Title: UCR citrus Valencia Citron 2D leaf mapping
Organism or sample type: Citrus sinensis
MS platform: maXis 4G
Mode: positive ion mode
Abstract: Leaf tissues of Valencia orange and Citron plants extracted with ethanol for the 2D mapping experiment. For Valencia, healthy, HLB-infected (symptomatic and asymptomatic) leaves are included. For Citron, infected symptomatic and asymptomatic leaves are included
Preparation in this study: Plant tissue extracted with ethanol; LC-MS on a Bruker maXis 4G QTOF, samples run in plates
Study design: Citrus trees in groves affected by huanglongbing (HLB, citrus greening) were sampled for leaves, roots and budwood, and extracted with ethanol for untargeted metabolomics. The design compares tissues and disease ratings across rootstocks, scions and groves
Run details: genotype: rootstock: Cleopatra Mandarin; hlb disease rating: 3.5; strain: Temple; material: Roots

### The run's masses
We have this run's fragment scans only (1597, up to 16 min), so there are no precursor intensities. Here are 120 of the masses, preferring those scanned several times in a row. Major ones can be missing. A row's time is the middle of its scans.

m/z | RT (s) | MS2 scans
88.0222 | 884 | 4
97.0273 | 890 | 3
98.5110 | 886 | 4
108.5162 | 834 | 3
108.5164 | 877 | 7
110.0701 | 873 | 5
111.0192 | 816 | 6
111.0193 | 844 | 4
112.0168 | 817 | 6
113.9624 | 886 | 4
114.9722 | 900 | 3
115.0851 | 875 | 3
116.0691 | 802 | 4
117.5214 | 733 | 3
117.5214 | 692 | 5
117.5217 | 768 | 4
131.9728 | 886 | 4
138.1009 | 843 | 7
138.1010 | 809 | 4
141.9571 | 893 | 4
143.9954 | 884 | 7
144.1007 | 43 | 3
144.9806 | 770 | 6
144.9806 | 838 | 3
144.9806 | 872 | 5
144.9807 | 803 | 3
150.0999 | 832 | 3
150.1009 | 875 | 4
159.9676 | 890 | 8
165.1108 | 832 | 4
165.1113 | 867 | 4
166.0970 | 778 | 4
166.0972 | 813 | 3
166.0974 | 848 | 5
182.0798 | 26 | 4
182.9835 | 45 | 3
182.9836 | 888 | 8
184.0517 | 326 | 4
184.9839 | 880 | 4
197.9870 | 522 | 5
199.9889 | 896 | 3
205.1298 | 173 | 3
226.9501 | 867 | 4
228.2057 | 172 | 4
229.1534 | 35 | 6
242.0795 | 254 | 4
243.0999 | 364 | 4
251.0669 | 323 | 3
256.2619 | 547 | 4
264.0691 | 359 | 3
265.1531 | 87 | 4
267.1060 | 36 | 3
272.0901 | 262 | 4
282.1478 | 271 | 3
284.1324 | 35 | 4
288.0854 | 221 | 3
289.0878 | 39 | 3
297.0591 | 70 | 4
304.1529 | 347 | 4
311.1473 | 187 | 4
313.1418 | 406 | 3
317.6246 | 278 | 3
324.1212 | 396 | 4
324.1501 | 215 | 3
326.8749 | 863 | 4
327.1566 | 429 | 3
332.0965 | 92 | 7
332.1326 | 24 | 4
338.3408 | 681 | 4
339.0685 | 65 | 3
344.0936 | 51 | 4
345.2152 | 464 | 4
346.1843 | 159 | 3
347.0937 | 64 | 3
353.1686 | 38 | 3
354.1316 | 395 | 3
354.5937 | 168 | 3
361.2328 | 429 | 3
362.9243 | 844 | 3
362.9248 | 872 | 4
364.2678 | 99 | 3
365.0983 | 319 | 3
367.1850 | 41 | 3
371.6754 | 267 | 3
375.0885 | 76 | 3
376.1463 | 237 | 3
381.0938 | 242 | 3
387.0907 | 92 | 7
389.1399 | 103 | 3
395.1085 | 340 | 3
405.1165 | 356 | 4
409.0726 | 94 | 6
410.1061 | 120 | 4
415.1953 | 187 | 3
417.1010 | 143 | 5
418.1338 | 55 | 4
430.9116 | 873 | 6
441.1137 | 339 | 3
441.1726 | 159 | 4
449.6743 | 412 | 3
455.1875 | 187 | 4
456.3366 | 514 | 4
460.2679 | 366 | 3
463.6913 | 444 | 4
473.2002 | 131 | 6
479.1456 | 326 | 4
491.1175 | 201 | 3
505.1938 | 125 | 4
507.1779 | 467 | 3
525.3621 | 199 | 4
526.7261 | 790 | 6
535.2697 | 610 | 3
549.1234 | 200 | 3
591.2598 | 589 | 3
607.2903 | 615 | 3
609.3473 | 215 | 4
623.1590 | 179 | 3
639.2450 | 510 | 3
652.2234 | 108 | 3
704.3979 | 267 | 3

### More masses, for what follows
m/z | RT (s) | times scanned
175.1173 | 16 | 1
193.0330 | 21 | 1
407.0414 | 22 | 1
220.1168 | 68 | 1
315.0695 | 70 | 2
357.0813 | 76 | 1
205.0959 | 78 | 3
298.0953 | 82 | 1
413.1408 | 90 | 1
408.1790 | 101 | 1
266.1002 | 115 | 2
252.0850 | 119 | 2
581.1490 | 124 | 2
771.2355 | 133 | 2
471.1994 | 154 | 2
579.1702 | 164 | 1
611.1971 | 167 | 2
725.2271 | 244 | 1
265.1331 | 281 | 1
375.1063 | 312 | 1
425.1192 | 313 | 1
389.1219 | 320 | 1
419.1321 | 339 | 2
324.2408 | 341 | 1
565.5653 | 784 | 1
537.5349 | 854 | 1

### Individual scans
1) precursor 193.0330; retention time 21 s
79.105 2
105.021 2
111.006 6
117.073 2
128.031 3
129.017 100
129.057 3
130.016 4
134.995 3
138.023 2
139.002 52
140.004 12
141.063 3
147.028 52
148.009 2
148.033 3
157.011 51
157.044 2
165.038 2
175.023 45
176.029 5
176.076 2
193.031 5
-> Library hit: Citric acid; C6H8O7; [M+H]+; O=C(O)CC(O)(CC(=O)O)C(=O)O.
Peak formulas, by exact mass: 111.006 C5H3O3+; 129.017 C5H5O4+ (loss of CH2O2 + H2O); 147.028 C5H7O5+ (loss of CH2O2); 157.011 C6H5O5+ (loss of 2 H2O); 175.023 C6H7O6+ (loss of H2O); 193.031 precursor

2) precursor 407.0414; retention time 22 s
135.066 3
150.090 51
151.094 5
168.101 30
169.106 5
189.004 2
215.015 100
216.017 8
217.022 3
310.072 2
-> Elutes with scan 1, and the two masses fit one molecule, C6H8O7, as [M+H]+ there and [2M+Na]+ here. [2M+Na]+ of C6H8O7, probably Citric acid, O=C(O)CC(O)(CC(=O)O)C(=O)O. (p = 0.83). Likely class: Carboxylic acids and derivatives. This ion alone may not settle the call.
Peak formulas, by exact mass: 215.015 C6H8NaO7+

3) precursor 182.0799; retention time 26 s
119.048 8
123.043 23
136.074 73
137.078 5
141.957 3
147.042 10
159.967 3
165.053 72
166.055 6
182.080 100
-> Neutral formula C9H11NO3 ([M+H]+); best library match Tyrosine, SMILES NC(Cc1ccc(O)cc1)C(=O)O.
Peak formulas, by exact mass: 119.048 C8H7O+ (loss of CH5NO2); 123.043 C7H7O2+ (loss of C2H5NO); 136.074 C8H10NO+ (loss of CH2O2); 147.042 C9H7O2+ (loss of H2O + NH3); 165.053 C9H9O3+ (loss of NH3); 182.080 precursor

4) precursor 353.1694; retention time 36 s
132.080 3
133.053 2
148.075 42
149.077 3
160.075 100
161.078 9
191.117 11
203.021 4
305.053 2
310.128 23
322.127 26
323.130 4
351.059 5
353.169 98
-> [M+H]+ of C17H24N2O6; a weak lead is CNCCc1c[nH]c2ccc(OC3OC(CO)C(O)C(O)C3O)cc12 or something close to it. (p = 0.64).
Peak formulas, by exact mass: 148.075 C9H10NO+; 160.075 C10H10NO+; 191.117 C11H15N2O+; 310.128 C15H20NO6+ (loss of C2H5N); 322.127 C16H20NO6+ (loss of CH5N); 353.169 precursor

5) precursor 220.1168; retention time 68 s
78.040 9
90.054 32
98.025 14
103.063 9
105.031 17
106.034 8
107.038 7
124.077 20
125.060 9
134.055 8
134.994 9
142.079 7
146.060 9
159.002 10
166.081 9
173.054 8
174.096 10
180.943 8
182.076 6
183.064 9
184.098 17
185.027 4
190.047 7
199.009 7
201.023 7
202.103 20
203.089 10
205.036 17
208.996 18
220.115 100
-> Tentatively pantothenic acid, CC(C)(CO)C(O)C(=O)NCCC(=O)O (C9H17NO5, [M+H]+).

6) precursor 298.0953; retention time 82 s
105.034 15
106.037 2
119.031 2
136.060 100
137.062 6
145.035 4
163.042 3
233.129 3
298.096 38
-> [M+H]+ of C11H15N5O3S, probably 5'-methylthioadenosine, CSCC1OC(n2cnc3c(N)ncnc32)C(O)C1O. (p = 0.78).
Peak formulas, by exact mass: 105.034 C7H5O+; 136.060 C5H6N5+ protonated adenine; 298.096 precursor
Candidates for C11H15N5O3S [M+H]+, with the chance of each: 0.78 5'-methylthioadenosine, CSCC1OC(n2cnc3c(N)ncnc32)C(O)C1O; 0.22 none of these

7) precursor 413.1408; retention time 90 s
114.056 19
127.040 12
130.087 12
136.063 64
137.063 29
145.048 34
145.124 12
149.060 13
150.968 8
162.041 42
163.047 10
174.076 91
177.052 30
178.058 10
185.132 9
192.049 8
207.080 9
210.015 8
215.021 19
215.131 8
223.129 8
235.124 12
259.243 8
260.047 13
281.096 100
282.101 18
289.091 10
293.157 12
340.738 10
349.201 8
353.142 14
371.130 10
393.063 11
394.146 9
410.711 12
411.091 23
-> Tentatively N6-Threonylcarbamoyladenosine, CC(O)C(NC(=O)Nc1ncnc2c1ncn2C1OC(CO)C(O)C1O)C(=O)O (C15H20N6O8, [M+H]+). (p = 0.60).
Peak formulas, by exact mass: 127.040 C9H5N+•; 136.063 C7H8N2O+•; 145.048 C6H9O4+; 149.060 C9H9O2+; 162.041 C6H4N5O+; 174.076 C8H8N5+; 223.129 C9H15N6O+; 293.157 C14H21N4O3+; 371.130 C13H19N6O7+ (loss of C2H2O)
Candidates for C15H20N6O8 [M+H]+, with the chance of each: 0.60 N6-Threonylcarbamoyladenosine, CC(O)C(NC(=O)Nc1ncnc2c1ncn2C1OC(CO)C(O)C1O)C(=O)O; 0.03 CC(O)C(NC(=O)Nc1ncnc2c1ncn2C1(CO)OCC(O)C1O)C(=O)O; 0.37 none of these

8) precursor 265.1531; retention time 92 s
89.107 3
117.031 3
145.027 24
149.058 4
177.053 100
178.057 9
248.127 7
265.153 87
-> C14H20N2O3, seen as [M+H]+. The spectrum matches Feruloylputrescine, c1c(C=CC(=O)NCCCCN)ccc(O)c1OC (MSI level 2).
Peak formulas, by exact mass: 89.107 C4H13N2+ (*NCCCCN); 145.027 C9H5O2+; 149.058 C9H9O2+ (*C=Cc1ccc(O)c(OC)c1); 177.053 C10H9O3+ feruloyl acylium; 248.127 C14H18NO3+ (loss of NH3); 265.153 precursor

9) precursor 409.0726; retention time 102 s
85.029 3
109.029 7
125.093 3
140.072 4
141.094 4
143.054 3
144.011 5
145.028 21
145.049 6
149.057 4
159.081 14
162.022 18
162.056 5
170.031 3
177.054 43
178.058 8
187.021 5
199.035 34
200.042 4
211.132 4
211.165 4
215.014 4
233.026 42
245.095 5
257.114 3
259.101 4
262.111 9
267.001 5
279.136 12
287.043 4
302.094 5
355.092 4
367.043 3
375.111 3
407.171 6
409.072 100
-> [M+Na]+ of C16H18O11; probably O-Feruloylgalactaric acid, COc1cc(C=CC(=O)OC(C(=O)O)C(O)C(O)C(O)C(=O)O)ccc1O or a near isomer. (p = 0.87).
Peak formulas, by exact mass: 145.028 C9H5O2+; 145.049 C6H9O4+; 149.057 C7H10NaO2+; 177.054 C10H9O3+; 199.035 C10H8NaO3+; 200.042 C10H9NaO3+•; 215.014 C6H8NaO7+; 409.072 precursor
Candidates for C16H18O11 [M+Na]+, with the chance of each: 0.49 O-Feruloylgalactaric acid, COc1cc(C=CC(=O)OC(C(=O)O)C(O)C(O)C(O)C(=O)O)ccc1O; 0.51 none of these

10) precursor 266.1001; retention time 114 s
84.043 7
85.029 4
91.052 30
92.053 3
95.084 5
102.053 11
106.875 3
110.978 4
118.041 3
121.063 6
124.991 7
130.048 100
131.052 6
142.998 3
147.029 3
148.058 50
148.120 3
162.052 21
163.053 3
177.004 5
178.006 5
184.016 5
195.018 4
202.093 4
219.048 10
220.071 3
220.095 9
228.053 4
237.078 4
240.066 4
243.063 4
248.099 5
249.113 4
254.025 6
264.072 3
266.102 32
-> Level 3: C13H15NO5 | [M+H]+ | N-Phenylacetylglutamic acid or isomer | O=C(O)CCC(NC(=O)Cc1ccccc1)C(=O)O.
Peak formulas, by exact mass: 84.043 C4H6NO+; 85.029 C4H5O2+; 91.052 C7H7+; 102.053 C4H8NO2+; 130.048 C5H8NO3+; 148.058 C5H10NO4+; 220.095 C12H14NO3+ (loss of CH2O2); 266.102 precursor

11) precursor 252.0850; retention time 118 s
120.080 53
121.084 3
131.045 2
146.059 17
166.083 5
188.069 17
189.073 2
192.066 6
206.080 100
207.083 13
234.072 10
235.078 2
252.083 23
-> [M+H]+ of C12H13NO5, probably n-carboxyacetyl-d-phenylalanine, O=C(O)CC(=O)NC(Cc1ccccc1)C(=O)O. (p = 0.74). Likely class: Carboxylic acids and derivatives.
Peak formulas, by exact mass: 120.080 C8H10N+ phenylalanine immonium; 146.059 C9H8NO+; 188.069 C11H10NO2+ (loss of CH2O2 + H2O); 206.080 C11H12NO3+ (loss of CH2O2); 252.083 precursor
Candidates for C12H13NO5 [M+H]+, with the chance of each: 0.74 n-carboxyacetyl-d-phenylalanine, O=C(O)CC(=O)NC(Cc1ccccc1)C(=O)O; 0.26 none of these

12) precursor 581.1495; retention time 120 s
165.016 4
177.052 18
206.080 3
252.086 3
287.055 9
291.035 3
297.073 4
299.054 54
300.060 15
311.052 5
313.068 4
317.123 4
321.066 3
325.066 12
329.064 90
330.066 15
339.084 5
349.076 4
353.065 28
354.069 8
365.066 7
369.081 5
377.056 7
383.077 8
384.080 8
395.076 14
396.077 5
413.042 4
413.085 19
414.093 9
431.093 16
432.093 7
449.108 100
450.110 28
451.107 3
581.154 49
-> [M+H]+ of C26H28O15. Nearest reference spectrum 2''-O-beta-D-Xylopyranosylorientin, O=c1cc(-c2ccc(O)c(O)c2)oc2c(C3OC(CO)C(O)C(O)C3OC3OCC(O)C(O)C3O)c(O)cc(O)c12; the fit is partial, so an isomer is as likely.
Peak formulas, by exact mass: 287.055 C15H11O6+; 299.054 C16H11O6+; 311.052 C17H11O6+; 313.068 C17H13O6+; 325.066 C18H13O6+; 329.064 C17H13O7+; 339.084 C19H15O6+; 353.065 C19H13O7+; 383.077 C13H19O13+; 395.076 C14H19O13+; 413.085 C21H17O9+; 431.093 C21H19O10+; 449.108 C21H21O11+

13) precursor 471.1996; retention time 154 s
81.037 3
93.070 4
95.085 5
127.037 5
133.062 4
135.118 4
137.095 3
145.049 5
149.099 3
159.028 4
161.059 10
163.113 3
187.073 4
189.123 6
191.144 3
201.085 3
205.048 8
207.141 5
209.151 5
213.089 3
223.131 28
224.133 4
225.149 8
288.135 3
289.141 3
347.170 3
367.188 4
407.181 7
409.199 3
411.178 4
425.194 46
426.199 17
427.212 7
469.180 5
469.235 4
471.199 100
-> [M+H]+ of C26H30O8, probably Limonin, CC1(C)OC2CC(=O)OCC23C1CC(=O)C1(C)C3CCC2(C)C(c3ccoc3)OC(=O)C3OC321. (p = 0.77).
Peak formulas, by exact mass: 93.070 C7H9+; 95.085 C7H11+; 127.037 C6H7O3+; 137.095 C9H13O+; 145.049 C6H9O4+; 159.028 C6H7O5+; 161.059 C10H9O2+; 187.073 C12H11O2+; 205.048 C11H9O4+; 209.151 C13H21O2+; 213.089 C14H13O2+; 223.131 C13H19O3+; 289.141 C17H21O4+; 367.188 C23H27O4+; 407.181 C25H27O5+ (loss of CH2O2 + H2O); 409.199 C25H29O5+ (loss of CH2O3); 411.178 C24H27O6+ (loss of C2H4O2); 425.194 C25H29O6+ (loss of CH2O2); 471.199 precursor
Candidates for C26H30O8 [M+H]+, with the chance of each: 0.77 Limonin, CC1(C)OC2CC(=O)OCC23C1CC(=O)C1(C)C3CCC2(C)C(c3ccoc3)OC(=O)C3OC321; 0.06 CC1(C)OC2CC(=O)OCC23C1CC(=O)C1(C)C3CCC2(C)C(c3ccco3)OC(=O)C3OC321; 0.05 CC1(C)OC2CCC(=O)OC23C1CC(=O)C1(C)C3CCC2(C)C(c3ccoc3)OC(=O)C3OC321; 0.12 none of these

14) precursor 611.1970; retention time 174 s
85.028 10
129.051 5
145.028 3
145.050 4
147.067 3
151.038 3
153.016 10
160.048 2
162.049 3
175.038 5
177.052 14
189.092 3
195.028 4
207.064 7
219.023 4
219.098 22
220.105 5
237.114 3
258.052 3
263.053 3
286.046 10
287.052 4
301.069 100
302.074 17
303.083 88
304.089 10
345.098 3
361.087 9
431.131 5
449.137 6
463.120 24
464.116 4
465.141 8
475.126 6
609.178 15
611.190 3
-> [M+H]+ of C28H34O15; probably Hesperidin, COc1ccc(C2CC(=O)c3c(O)cc(OC4OC(COC5OC(C)C(O)C(O)C5O)C(O)C(O)C4O)cc3O2)cc1O or a near isomer. (p = 0.79). Likely class: Flavonoids.
Peak formulas, by exact mass: 85.028 C4H5O2+; 153.016 C7H5O4+; 175.038 C10H7O3+; 177.052 C10H9O3+; 195.028 C9H7O5+; 207.064 C11H11O4+; 219.098 C13H15O3+; 286.046 C15H10O6+•; 301.069 C16H13O6+; 303.083 C16H15O6+; 361.087 C18H17O8+; 431.131 C22H23O9+; 463.120 C22H23O11+; 611.190 precursor
Candidates for C28H34O15 [M+H]+, with the chance of each: 0.34 Hesperidin, COc1ccc(C2CC(=O)c3c(O)cc(OC4OC(COC5OC(C)C(O)C(O)C5O)C(O)C(O)C4O)cc3O2)cc1O; 0.04 Neohesperidin, COc1ccc(C2CC(=O)c3c(O)cc(OC4OC(CO)C(O)C(O)C4OC4OC(C)C(O)C(O)C4O)cc3O2)cc1O; 0.04 Clematin, COc1cc(C2CC(=O)c3c(O)cc(OC4OC(COC5OC(C)C(O)C(O)C5O)C(O)C(O)C4O)cc3O2)ccc1O; 0.04 COc1ccc(C=CC(=O)c2c(O)cc(OC3OC(CO)C(O)C(O)C3OC3OC(C)C(O)C(O)C3O)cc2O)cc1O; 0.54 none of these

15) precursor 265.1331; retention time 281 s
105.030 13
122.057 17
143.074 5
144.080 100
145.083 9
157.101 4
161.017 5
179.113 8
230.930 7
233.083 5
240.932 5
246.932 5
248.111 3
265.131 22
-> Tentatively N-[2-(1H-indol-3-yl)ethyl]benzamide, O=C(NCCc1c[nH]c2ccccc12)c1ccccc1 (C17H16N2O, [M+H]+). (p = 0.58). Likely class: Indoles and derivatives. A better scan would help confirm this.
Peak formulas, by exact mass: 144.080 C10H10N+; 157.101 C12H13+; 265.131 precursor
Candidates for C17H16N2O [M+H]+, with the chance of each: 0.58 N-[2-(1H-indol-3-yl)ethyl]benzamide, O=C(NCCc1c[nH]c2ccccc12)c1ccccc1; 0.04 2-[2-(1H-indol-3-yl)ethyliminomethyl]phenol, Oc1ccccc1C=NCCc1c[nH]c2ccccc12; 0.38 none of these

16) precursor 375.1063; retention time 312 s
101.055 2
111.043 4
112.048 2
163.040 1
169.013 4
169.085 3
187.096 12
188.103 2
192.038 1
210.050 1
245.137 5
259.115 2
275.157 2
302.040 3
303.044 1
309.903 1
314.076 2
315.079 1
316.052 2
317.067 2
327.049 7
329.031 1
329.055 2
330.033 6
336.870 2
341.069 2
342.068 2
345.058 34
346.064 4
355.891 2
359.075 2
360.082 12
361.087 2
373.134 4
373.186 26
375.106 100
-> [M+H]+ of C19H18O8; a weak lead is Gardenin D, COc1ccc(-c2cc(=O)c3c(O)c(OC)c(OC)c(OC)c3o2)cc1O or something close to it.

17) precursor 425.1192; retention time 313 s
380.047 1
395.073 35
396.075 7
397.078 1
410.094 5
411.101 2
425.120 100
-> [M+Na]+ of C21H22O8, probably Nobiletin, COc1ccc(-c2cc(=O)c3c(OC)c(OC)c(OC)c(OC)c3o2)cc1OC. (p = 0.72).
Peak formulas, by exact mass: 395.073 C19H16NaO8+ (loss of C2H6); 410.094 C20H19NaO8+•; 411.101 C20H20NaO8+ (loss of CH2); 425.120 precursor
Candidates for C21H22O8 [M+Na]+, with the chance of each: 0.72 Nobiletin, COc1ccc(-c2cc(=O)c3c(OC)c(OC)c(OC)c(OC)c3o2)cc1OC; 0.28 none of these

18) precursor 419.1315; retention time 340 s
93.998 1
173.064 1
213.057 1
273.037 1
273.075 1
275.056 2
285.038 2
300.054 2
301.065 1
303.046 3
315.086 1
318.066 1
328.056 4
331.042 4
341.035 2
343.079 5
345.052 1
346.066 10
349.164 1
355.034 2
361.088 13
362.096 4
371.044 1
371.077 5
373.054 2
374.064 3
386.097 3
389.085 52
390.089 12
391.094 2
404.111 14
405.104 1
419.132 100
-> [M+H]+ of C21H22O9; a weak lead is 7-Hydroxy-3,3',4',5,6,8-hexamethoxyflavone, COc1ccc(-c2oc3c(OC)c(O)c(OC)c(OC)c3c(=O)c2OC)cc1OC or something close to it. (p = 0.53).
Peak formulas, by exact mass: 303.046 C15H11O7+; 331.042 C16H11O8+ (loss of C5H12O); 343.079 C18H15O7+ (loss of C3H8O2); 346.066 C17H14O8+•; 361.088 C18H17O8+ (loss of C3H6O); 389.085 C19H17O9+ (loss of C2H6); 419.132 precursor

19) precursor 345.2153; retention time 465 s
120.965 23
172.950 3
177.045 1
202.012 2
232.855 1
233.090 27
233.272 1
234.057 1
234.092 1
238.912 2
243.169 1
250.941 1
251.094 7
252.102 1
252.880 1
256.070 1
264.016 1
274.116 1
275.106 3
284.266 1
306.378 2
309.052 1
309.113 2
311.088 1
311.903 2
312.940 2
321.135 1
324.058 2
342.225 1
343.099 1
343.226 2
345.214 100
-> [M+Na]+ of C16H35O4P, probably Bis(2-ethylhexyl) phosphate, CCCCC(CC)COP(=O)(O)OCC(CC)CCCC.

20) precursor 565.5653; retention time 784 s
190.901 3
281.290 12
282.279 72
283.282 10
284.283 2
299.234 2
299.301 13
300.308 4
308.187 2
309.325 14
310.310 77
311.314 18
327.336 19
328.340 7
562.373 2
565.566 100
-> [M+H]+ of C36H72N2O2; probably N-[2-(hexadecanoylamino)ethyl]octadecanamide, CCCCCCCCCCCCCCCCCC(=O)NCCNC(=O)CCCCCCCCCCCCCCC or a near isomer. (p = 0.73). Likely class: Fatty Acyls.
Peak formulas, by exact mass: 282.279 C18H36NO+; 309.325 C20H41N2+; 310.310 C20H40NO+; 327.336 C20H43N2O+; 565.566 precursor

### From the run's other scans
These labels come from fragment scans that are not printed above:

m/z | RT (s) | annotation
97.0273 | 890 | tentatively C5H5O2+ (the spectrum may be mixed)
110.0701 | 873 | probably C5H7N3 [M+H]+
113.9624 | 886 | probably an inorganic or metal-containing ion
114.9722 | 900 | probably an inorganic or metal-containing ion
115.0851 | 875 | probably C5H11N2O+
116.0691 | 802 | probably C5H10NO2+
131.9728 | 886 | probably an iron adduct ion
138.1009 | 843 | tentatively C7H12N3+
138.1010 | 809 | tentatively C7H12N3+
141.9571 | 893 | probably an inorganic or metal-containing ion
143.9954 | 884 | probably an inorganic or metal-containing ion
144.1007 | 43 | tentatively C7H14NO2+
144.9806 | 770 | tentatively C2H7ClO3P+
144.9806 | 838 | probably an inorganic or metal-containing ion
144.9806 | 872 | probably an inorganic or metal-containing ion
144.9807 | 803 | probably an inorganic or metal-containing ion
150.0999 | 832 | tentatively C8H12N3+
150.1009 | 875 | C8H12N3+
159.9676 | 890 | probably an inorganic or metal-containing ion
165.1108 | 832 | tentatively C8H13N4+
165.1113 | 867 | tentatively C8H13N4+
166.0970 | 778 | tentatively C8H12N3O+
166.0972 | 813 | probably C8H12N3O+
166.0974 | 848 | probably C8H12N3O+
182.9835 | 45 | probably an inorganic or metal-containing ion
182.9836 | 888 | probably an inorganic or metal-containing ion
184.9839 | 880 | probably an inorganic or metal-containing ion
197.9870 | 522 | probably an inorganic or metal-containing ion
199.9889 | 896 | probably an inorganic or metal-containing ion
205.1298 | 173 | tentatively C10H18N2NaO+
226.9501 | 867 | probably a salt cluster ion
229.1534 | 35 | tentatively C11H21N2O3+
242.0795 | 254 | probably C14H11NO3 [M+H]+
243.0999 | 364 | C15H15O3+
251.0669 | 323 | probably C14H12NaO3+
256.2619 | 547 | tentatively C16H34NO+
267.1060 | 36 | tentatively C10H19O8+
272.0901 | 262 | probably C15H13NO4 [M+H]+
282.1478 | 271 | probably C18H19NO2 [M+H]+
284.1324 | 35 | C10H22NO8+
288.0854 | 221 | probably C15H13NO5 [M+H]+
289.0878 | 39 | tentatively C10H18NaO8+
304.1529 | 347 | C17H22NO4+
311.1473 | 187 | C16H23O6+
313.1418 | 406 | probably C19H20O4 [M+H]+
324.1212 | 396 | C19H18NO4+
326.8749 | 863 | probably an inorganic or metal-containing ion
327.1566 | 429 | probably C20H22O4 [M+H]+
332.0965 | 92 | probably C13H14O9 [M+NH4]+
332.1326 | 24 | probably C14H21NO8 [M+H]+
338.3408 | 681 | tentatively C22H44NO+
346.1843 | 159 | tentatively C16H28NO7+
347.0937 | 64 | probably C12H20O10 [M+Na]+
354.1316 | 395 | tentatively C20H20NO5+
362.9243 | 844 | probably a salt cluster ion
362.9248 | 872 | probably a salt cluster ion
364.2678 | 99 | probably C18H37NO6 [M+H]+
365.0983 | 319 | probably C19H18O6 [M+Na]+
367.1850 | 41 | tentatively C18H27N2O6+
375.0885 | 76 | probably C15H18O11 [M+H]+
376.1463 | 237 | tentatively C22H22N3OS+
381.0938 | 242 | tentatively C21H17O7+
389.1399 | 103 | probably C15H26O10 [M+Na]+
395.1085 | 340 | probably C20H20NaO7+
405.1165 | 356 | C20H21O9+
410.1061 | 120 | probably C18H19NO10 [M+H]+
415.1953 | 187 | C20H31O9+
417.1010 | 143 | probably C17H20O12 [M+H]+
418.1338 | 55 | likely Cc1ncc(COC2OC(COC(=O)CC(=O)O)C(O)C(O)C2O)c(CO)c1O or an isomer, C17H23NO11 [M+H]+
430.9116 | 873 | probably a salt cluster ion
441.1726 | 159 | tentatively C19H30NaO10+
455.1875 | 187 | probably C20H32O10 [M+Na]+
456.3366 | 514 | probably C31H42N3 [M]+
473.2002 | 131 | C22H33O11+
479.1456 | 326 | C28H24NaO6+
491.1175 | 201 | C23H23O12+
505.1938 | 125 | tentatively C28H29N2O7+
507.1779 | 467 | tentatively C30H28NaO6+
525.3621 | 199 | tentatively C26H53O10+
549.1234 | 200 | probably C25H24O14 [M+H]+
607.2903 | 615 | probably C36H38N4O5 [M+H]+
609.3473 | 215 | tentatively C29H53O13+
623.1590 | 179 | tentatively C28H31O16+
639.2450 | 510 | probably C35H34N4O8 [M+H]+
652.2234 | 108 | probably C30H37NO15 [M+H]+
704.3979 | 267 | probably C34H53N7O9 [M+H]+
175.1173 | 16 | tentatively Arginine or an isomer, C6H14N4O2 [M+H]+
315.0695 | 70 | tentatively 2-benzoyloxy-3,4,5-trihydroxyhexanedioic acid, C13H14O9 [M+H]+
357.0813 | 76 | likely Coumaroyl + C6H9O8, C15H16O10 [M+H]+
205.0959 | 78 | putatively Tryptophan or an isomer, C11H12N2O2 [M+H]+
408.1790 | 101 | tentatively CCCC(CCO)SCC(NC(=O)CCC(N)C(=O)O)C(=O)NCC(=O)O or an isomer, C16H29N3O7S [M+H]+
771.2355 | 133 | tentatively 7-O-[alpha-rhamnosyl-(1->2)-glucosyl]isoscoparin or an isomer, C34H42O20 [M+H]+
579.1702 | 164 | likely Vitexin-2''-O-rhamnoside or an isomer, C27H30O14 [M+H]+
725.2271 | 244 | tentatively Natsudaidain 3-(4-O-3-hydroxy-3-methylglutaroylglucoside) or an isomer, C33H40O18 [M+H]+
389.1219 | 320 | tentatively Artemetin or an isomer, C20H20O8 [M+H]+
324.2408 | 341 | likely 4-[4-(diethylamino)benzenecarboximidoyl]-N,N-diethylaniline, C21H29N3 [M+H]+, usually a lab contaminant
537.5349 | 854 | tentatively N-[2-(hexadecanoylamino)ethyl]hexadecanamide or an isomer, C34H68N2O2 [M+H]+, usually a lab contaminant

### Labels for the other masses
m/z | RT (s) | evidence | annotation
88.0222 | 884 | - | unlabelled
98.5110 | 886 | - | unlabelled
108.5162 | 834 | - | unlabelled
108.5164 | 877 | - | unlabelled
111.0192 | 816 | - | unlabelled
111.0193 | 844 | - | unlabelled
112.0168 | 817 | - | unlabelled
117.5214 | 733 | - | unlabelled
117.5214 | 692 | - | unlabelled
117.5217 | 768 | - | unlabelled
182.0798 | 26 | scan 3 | putatively Tyrosine, C9H11NO3 [M+H]+
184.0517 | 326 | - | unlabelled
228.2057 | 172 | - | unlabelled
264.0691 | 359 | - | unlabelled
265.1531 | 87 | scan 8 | putatively Feruloylputrescine, C14H20N2O3 [M+H]+
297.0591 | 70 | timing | probably [M+H-H2O]+ of the molecule that gives 315.0695 (C13H14O9)
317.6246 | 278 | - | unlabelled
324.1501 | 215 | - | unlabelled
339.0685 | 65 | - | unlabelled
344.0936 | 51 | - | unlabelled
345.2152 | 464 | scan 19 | likely Bis(2-ethylhexyl) phosphate, C16H35O4P [M+Na]+, usually a lab contaminant
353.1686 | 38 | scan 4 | tentatively CNCCc1c[nH]c2ccc(OC3OC(CO)C(O)C(O)C3O)cc12 or an isomer, C17H24N2O6 [M+H]+
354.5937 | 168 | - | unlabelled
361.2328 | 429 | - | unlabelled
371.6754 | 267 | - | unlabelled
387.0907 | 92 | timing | probably [M+H]+ of the molecule that gives 409.0726 (likely O-Feruloylgalactaric acid or an isomer)
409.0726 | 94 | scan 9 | likely O-Feruloylgalactaric acid or an isomer, C16H18O11 [M+Na]+
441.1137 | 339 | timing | probably [M+Na]+ of the molecule that gives 419.1321 (tentatively 7-Hydroxy-3,3',4',5,6,8-hexamethoxyflavone or an isomer)
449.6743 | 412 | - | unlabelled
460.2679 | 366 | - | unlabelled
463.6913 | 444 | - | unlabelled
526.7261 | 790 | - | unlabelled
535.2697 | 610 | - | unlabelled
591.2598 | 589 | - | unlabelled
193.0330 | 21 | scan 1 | putatively Citric acid, C6H8O7 [M+H]+
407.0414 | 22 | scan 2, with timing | probably [2M+Na]+ of the molecule that gives 193.0330 (putatively Citric acid)
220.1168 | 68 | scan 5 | tentatively pantothenic acid, C9H17NO5 [M+H]+
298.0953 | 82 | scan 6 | likely 5'-methylthioadenosine, C11H15N5O3S [M+H]+
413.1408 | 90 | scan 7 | tentatively N6-Threonylcarbamoyladenosine, C15H20N6O8 [M+H]+
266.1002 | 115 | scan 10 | tentatively N-Phenylacetylglutamic acid or an isomer, C13H15NO5 [M+H]+
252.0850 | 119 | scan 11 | likely n-carboxyacetyl-d-phenylalanine, C12H13NO5 [M+H]+
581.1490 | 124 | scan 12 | tentatively 2''-O-beta-D-Xylopyranosylorientin or an isomer, C26H28O15 [M+H]+
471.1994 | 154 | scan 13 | likely Limonin, C26H30O8 [M+H]+
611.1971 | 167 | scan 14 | likely Hesperidin or an isomer, C28H34O15 [M+H]+
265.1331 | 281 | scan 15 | tentatively N-[2-(1H-indol-3-yl)ethyl]benzamide, C17H16N2O [M+H]+
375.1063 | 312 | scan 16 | tentatively Gardenin D or an isomer, C19H18O8 [M+H]+
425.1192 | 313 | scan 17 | likely Nobiletin, C21H22O8 [M+Na]+
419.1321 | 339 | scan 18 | tentatively 7-Hydroxy-3,3',4',5,6,8-hexamethoxyflavone or an isomer, C21H22O9 [M+H]+
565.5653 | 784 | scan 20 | likely N-[2-(hexadecanoylamino)ethyl]octadecanamide or an isomer, C36H72N2O2 [M+H]+, usually a lab contaminant

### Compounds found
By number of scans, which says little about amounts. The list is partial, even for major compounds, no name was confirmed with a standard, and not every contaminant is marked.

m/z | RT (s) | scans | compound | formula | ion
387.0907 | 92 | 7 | likely O-Feruloylgalactaric acid or an isomer | C16H18O11 | probably [M+H]+
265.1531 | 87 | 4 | putatively Feruloylputrescine | C14H20N2O3 | [M+H]+
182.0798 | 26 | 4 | putatively Tyrosine | C9H11NO3 | [M+H]+
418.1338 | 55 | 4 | likely Cc1ncc(COC2OC(COC(=O)CC(=O)O)C(O)C(O)C2O)c(CO)c1O or an isomer | C17H23NO11 | [M+H]+
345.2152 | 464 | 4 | likely Bis(2-ethylhexyl) phosphate, usually a lab contaminant | C16H35O4P | [M+Na]+
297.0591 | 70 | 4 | tentatively 2-benzoyloxy-3,4,5-trihydroxyhexanedioic acid | C13H14O9 | probably [M+H-H2O]+
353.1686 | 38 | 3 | tentatively CNCCc1c[nH]c2ccc(OC3OC(CO)C(O)C(O)C3O)cc12 or an isomer | C17H24N2O6 | [M+H]+
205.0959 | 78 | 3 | putatively Tryptophan or an isomer | C11H12N2O2 | [M+H]+
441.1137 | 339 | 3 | tentatively 7-Hydroxy-3,3',4',5,6,8-hexamethoxyflavone or an isomer | C21H22O9 | probably [M+Na]+
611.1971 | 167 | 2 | likely Hesperidin or an isomer | C28H34O15 | [M+H]+
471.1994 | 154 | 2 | likely Limonin | C26H30O8 | [M+H]+
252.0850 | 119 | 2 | likely n-carboxyacetyl-d-phenylalanine | C12H13NO5 | [M+H]+
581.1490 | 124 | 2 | tentatively 2''-O-beta-D-Xylopyranosylorientin or an isomer | C26H28O15 | [M+H]+
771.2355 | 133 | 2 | tentatively 7-O-[alpha-rhamnosyl-(1->2)-glucosyl]isoscoparin or an isomer | C34H42O20 | [M+H]+
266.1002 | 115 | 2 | tentatively N-Phenylacetylglutamic acid or an isomer | C13H15NO5 | [M+H]+
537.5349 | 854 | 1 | tentatively N-[2-(hexadecanoylamino)ethyl]hexadecanamide or an isomer, usually a lab contaminant | C34H68N2O2 | [M+H]+
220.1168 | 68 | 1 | tentatively pantothenic acid | C9H17NO5 | [M+H]+
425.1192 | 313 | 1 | likely Nobiletin | C21H22O8 | [M+Na]+
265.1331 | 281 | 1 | tentatively N-[2-(1H-indol-3-yl)ethyl]benzamide | C17H16N2O | [M+H]+
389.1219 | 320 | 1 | tentatively Artemetin or an isomer | C20H20O8 | [M+H]+
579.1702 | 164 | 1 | likely Vitexin-2''-O-rhamnoside or an isomer | C27H30O14 | [M+H]+
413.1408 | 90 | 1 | tentatively N6-Threonylcarbamoyladenosine | C15H20N6O8 | [M+H]+
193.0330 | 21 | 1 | putatively Citric acid | C6H8O7 | [M+H]+
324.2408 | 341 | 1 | likely 4-[4-(diethylamino)benzenecarboximidoyl]-N,N-diethylaniline, usually a lab contaminant | C21H29N3 | [M+H]+
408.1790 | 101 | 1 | tentatively CCCC(CCO)SCC(NC(=O)CCC(N)C(=O)O)C(=O)NCC(=O)O or an isomer | C16H29N3O7S | [M+H]+
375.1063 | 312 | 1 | tentatively Gardenin D or an isomer | C19H18O8 | [M+H]+
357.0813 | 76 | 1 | likely Coumaroyl + C6H9O8 | C15H16O10 | [M+H]+
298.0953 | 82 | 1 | likely 5'-methylthioadenosine | C11H15N5O3S | [M+H]+
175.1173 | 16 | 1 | tentatively Arginine or an isomer | C6H14N4O2 | [M+H]+
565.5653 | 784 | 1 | likely N-[2-(hexadecanoylamino)ethyl]octadecanamide or an isomer, usually a lab contaminant | C36H72N2O2 | [M+H]+
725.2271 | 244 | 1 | tentatively Natsudaidain 3-(4-O-3-hydroxy-3-methylglutaroylglucoside) or an isomer | C33H40O18 | [M+H]+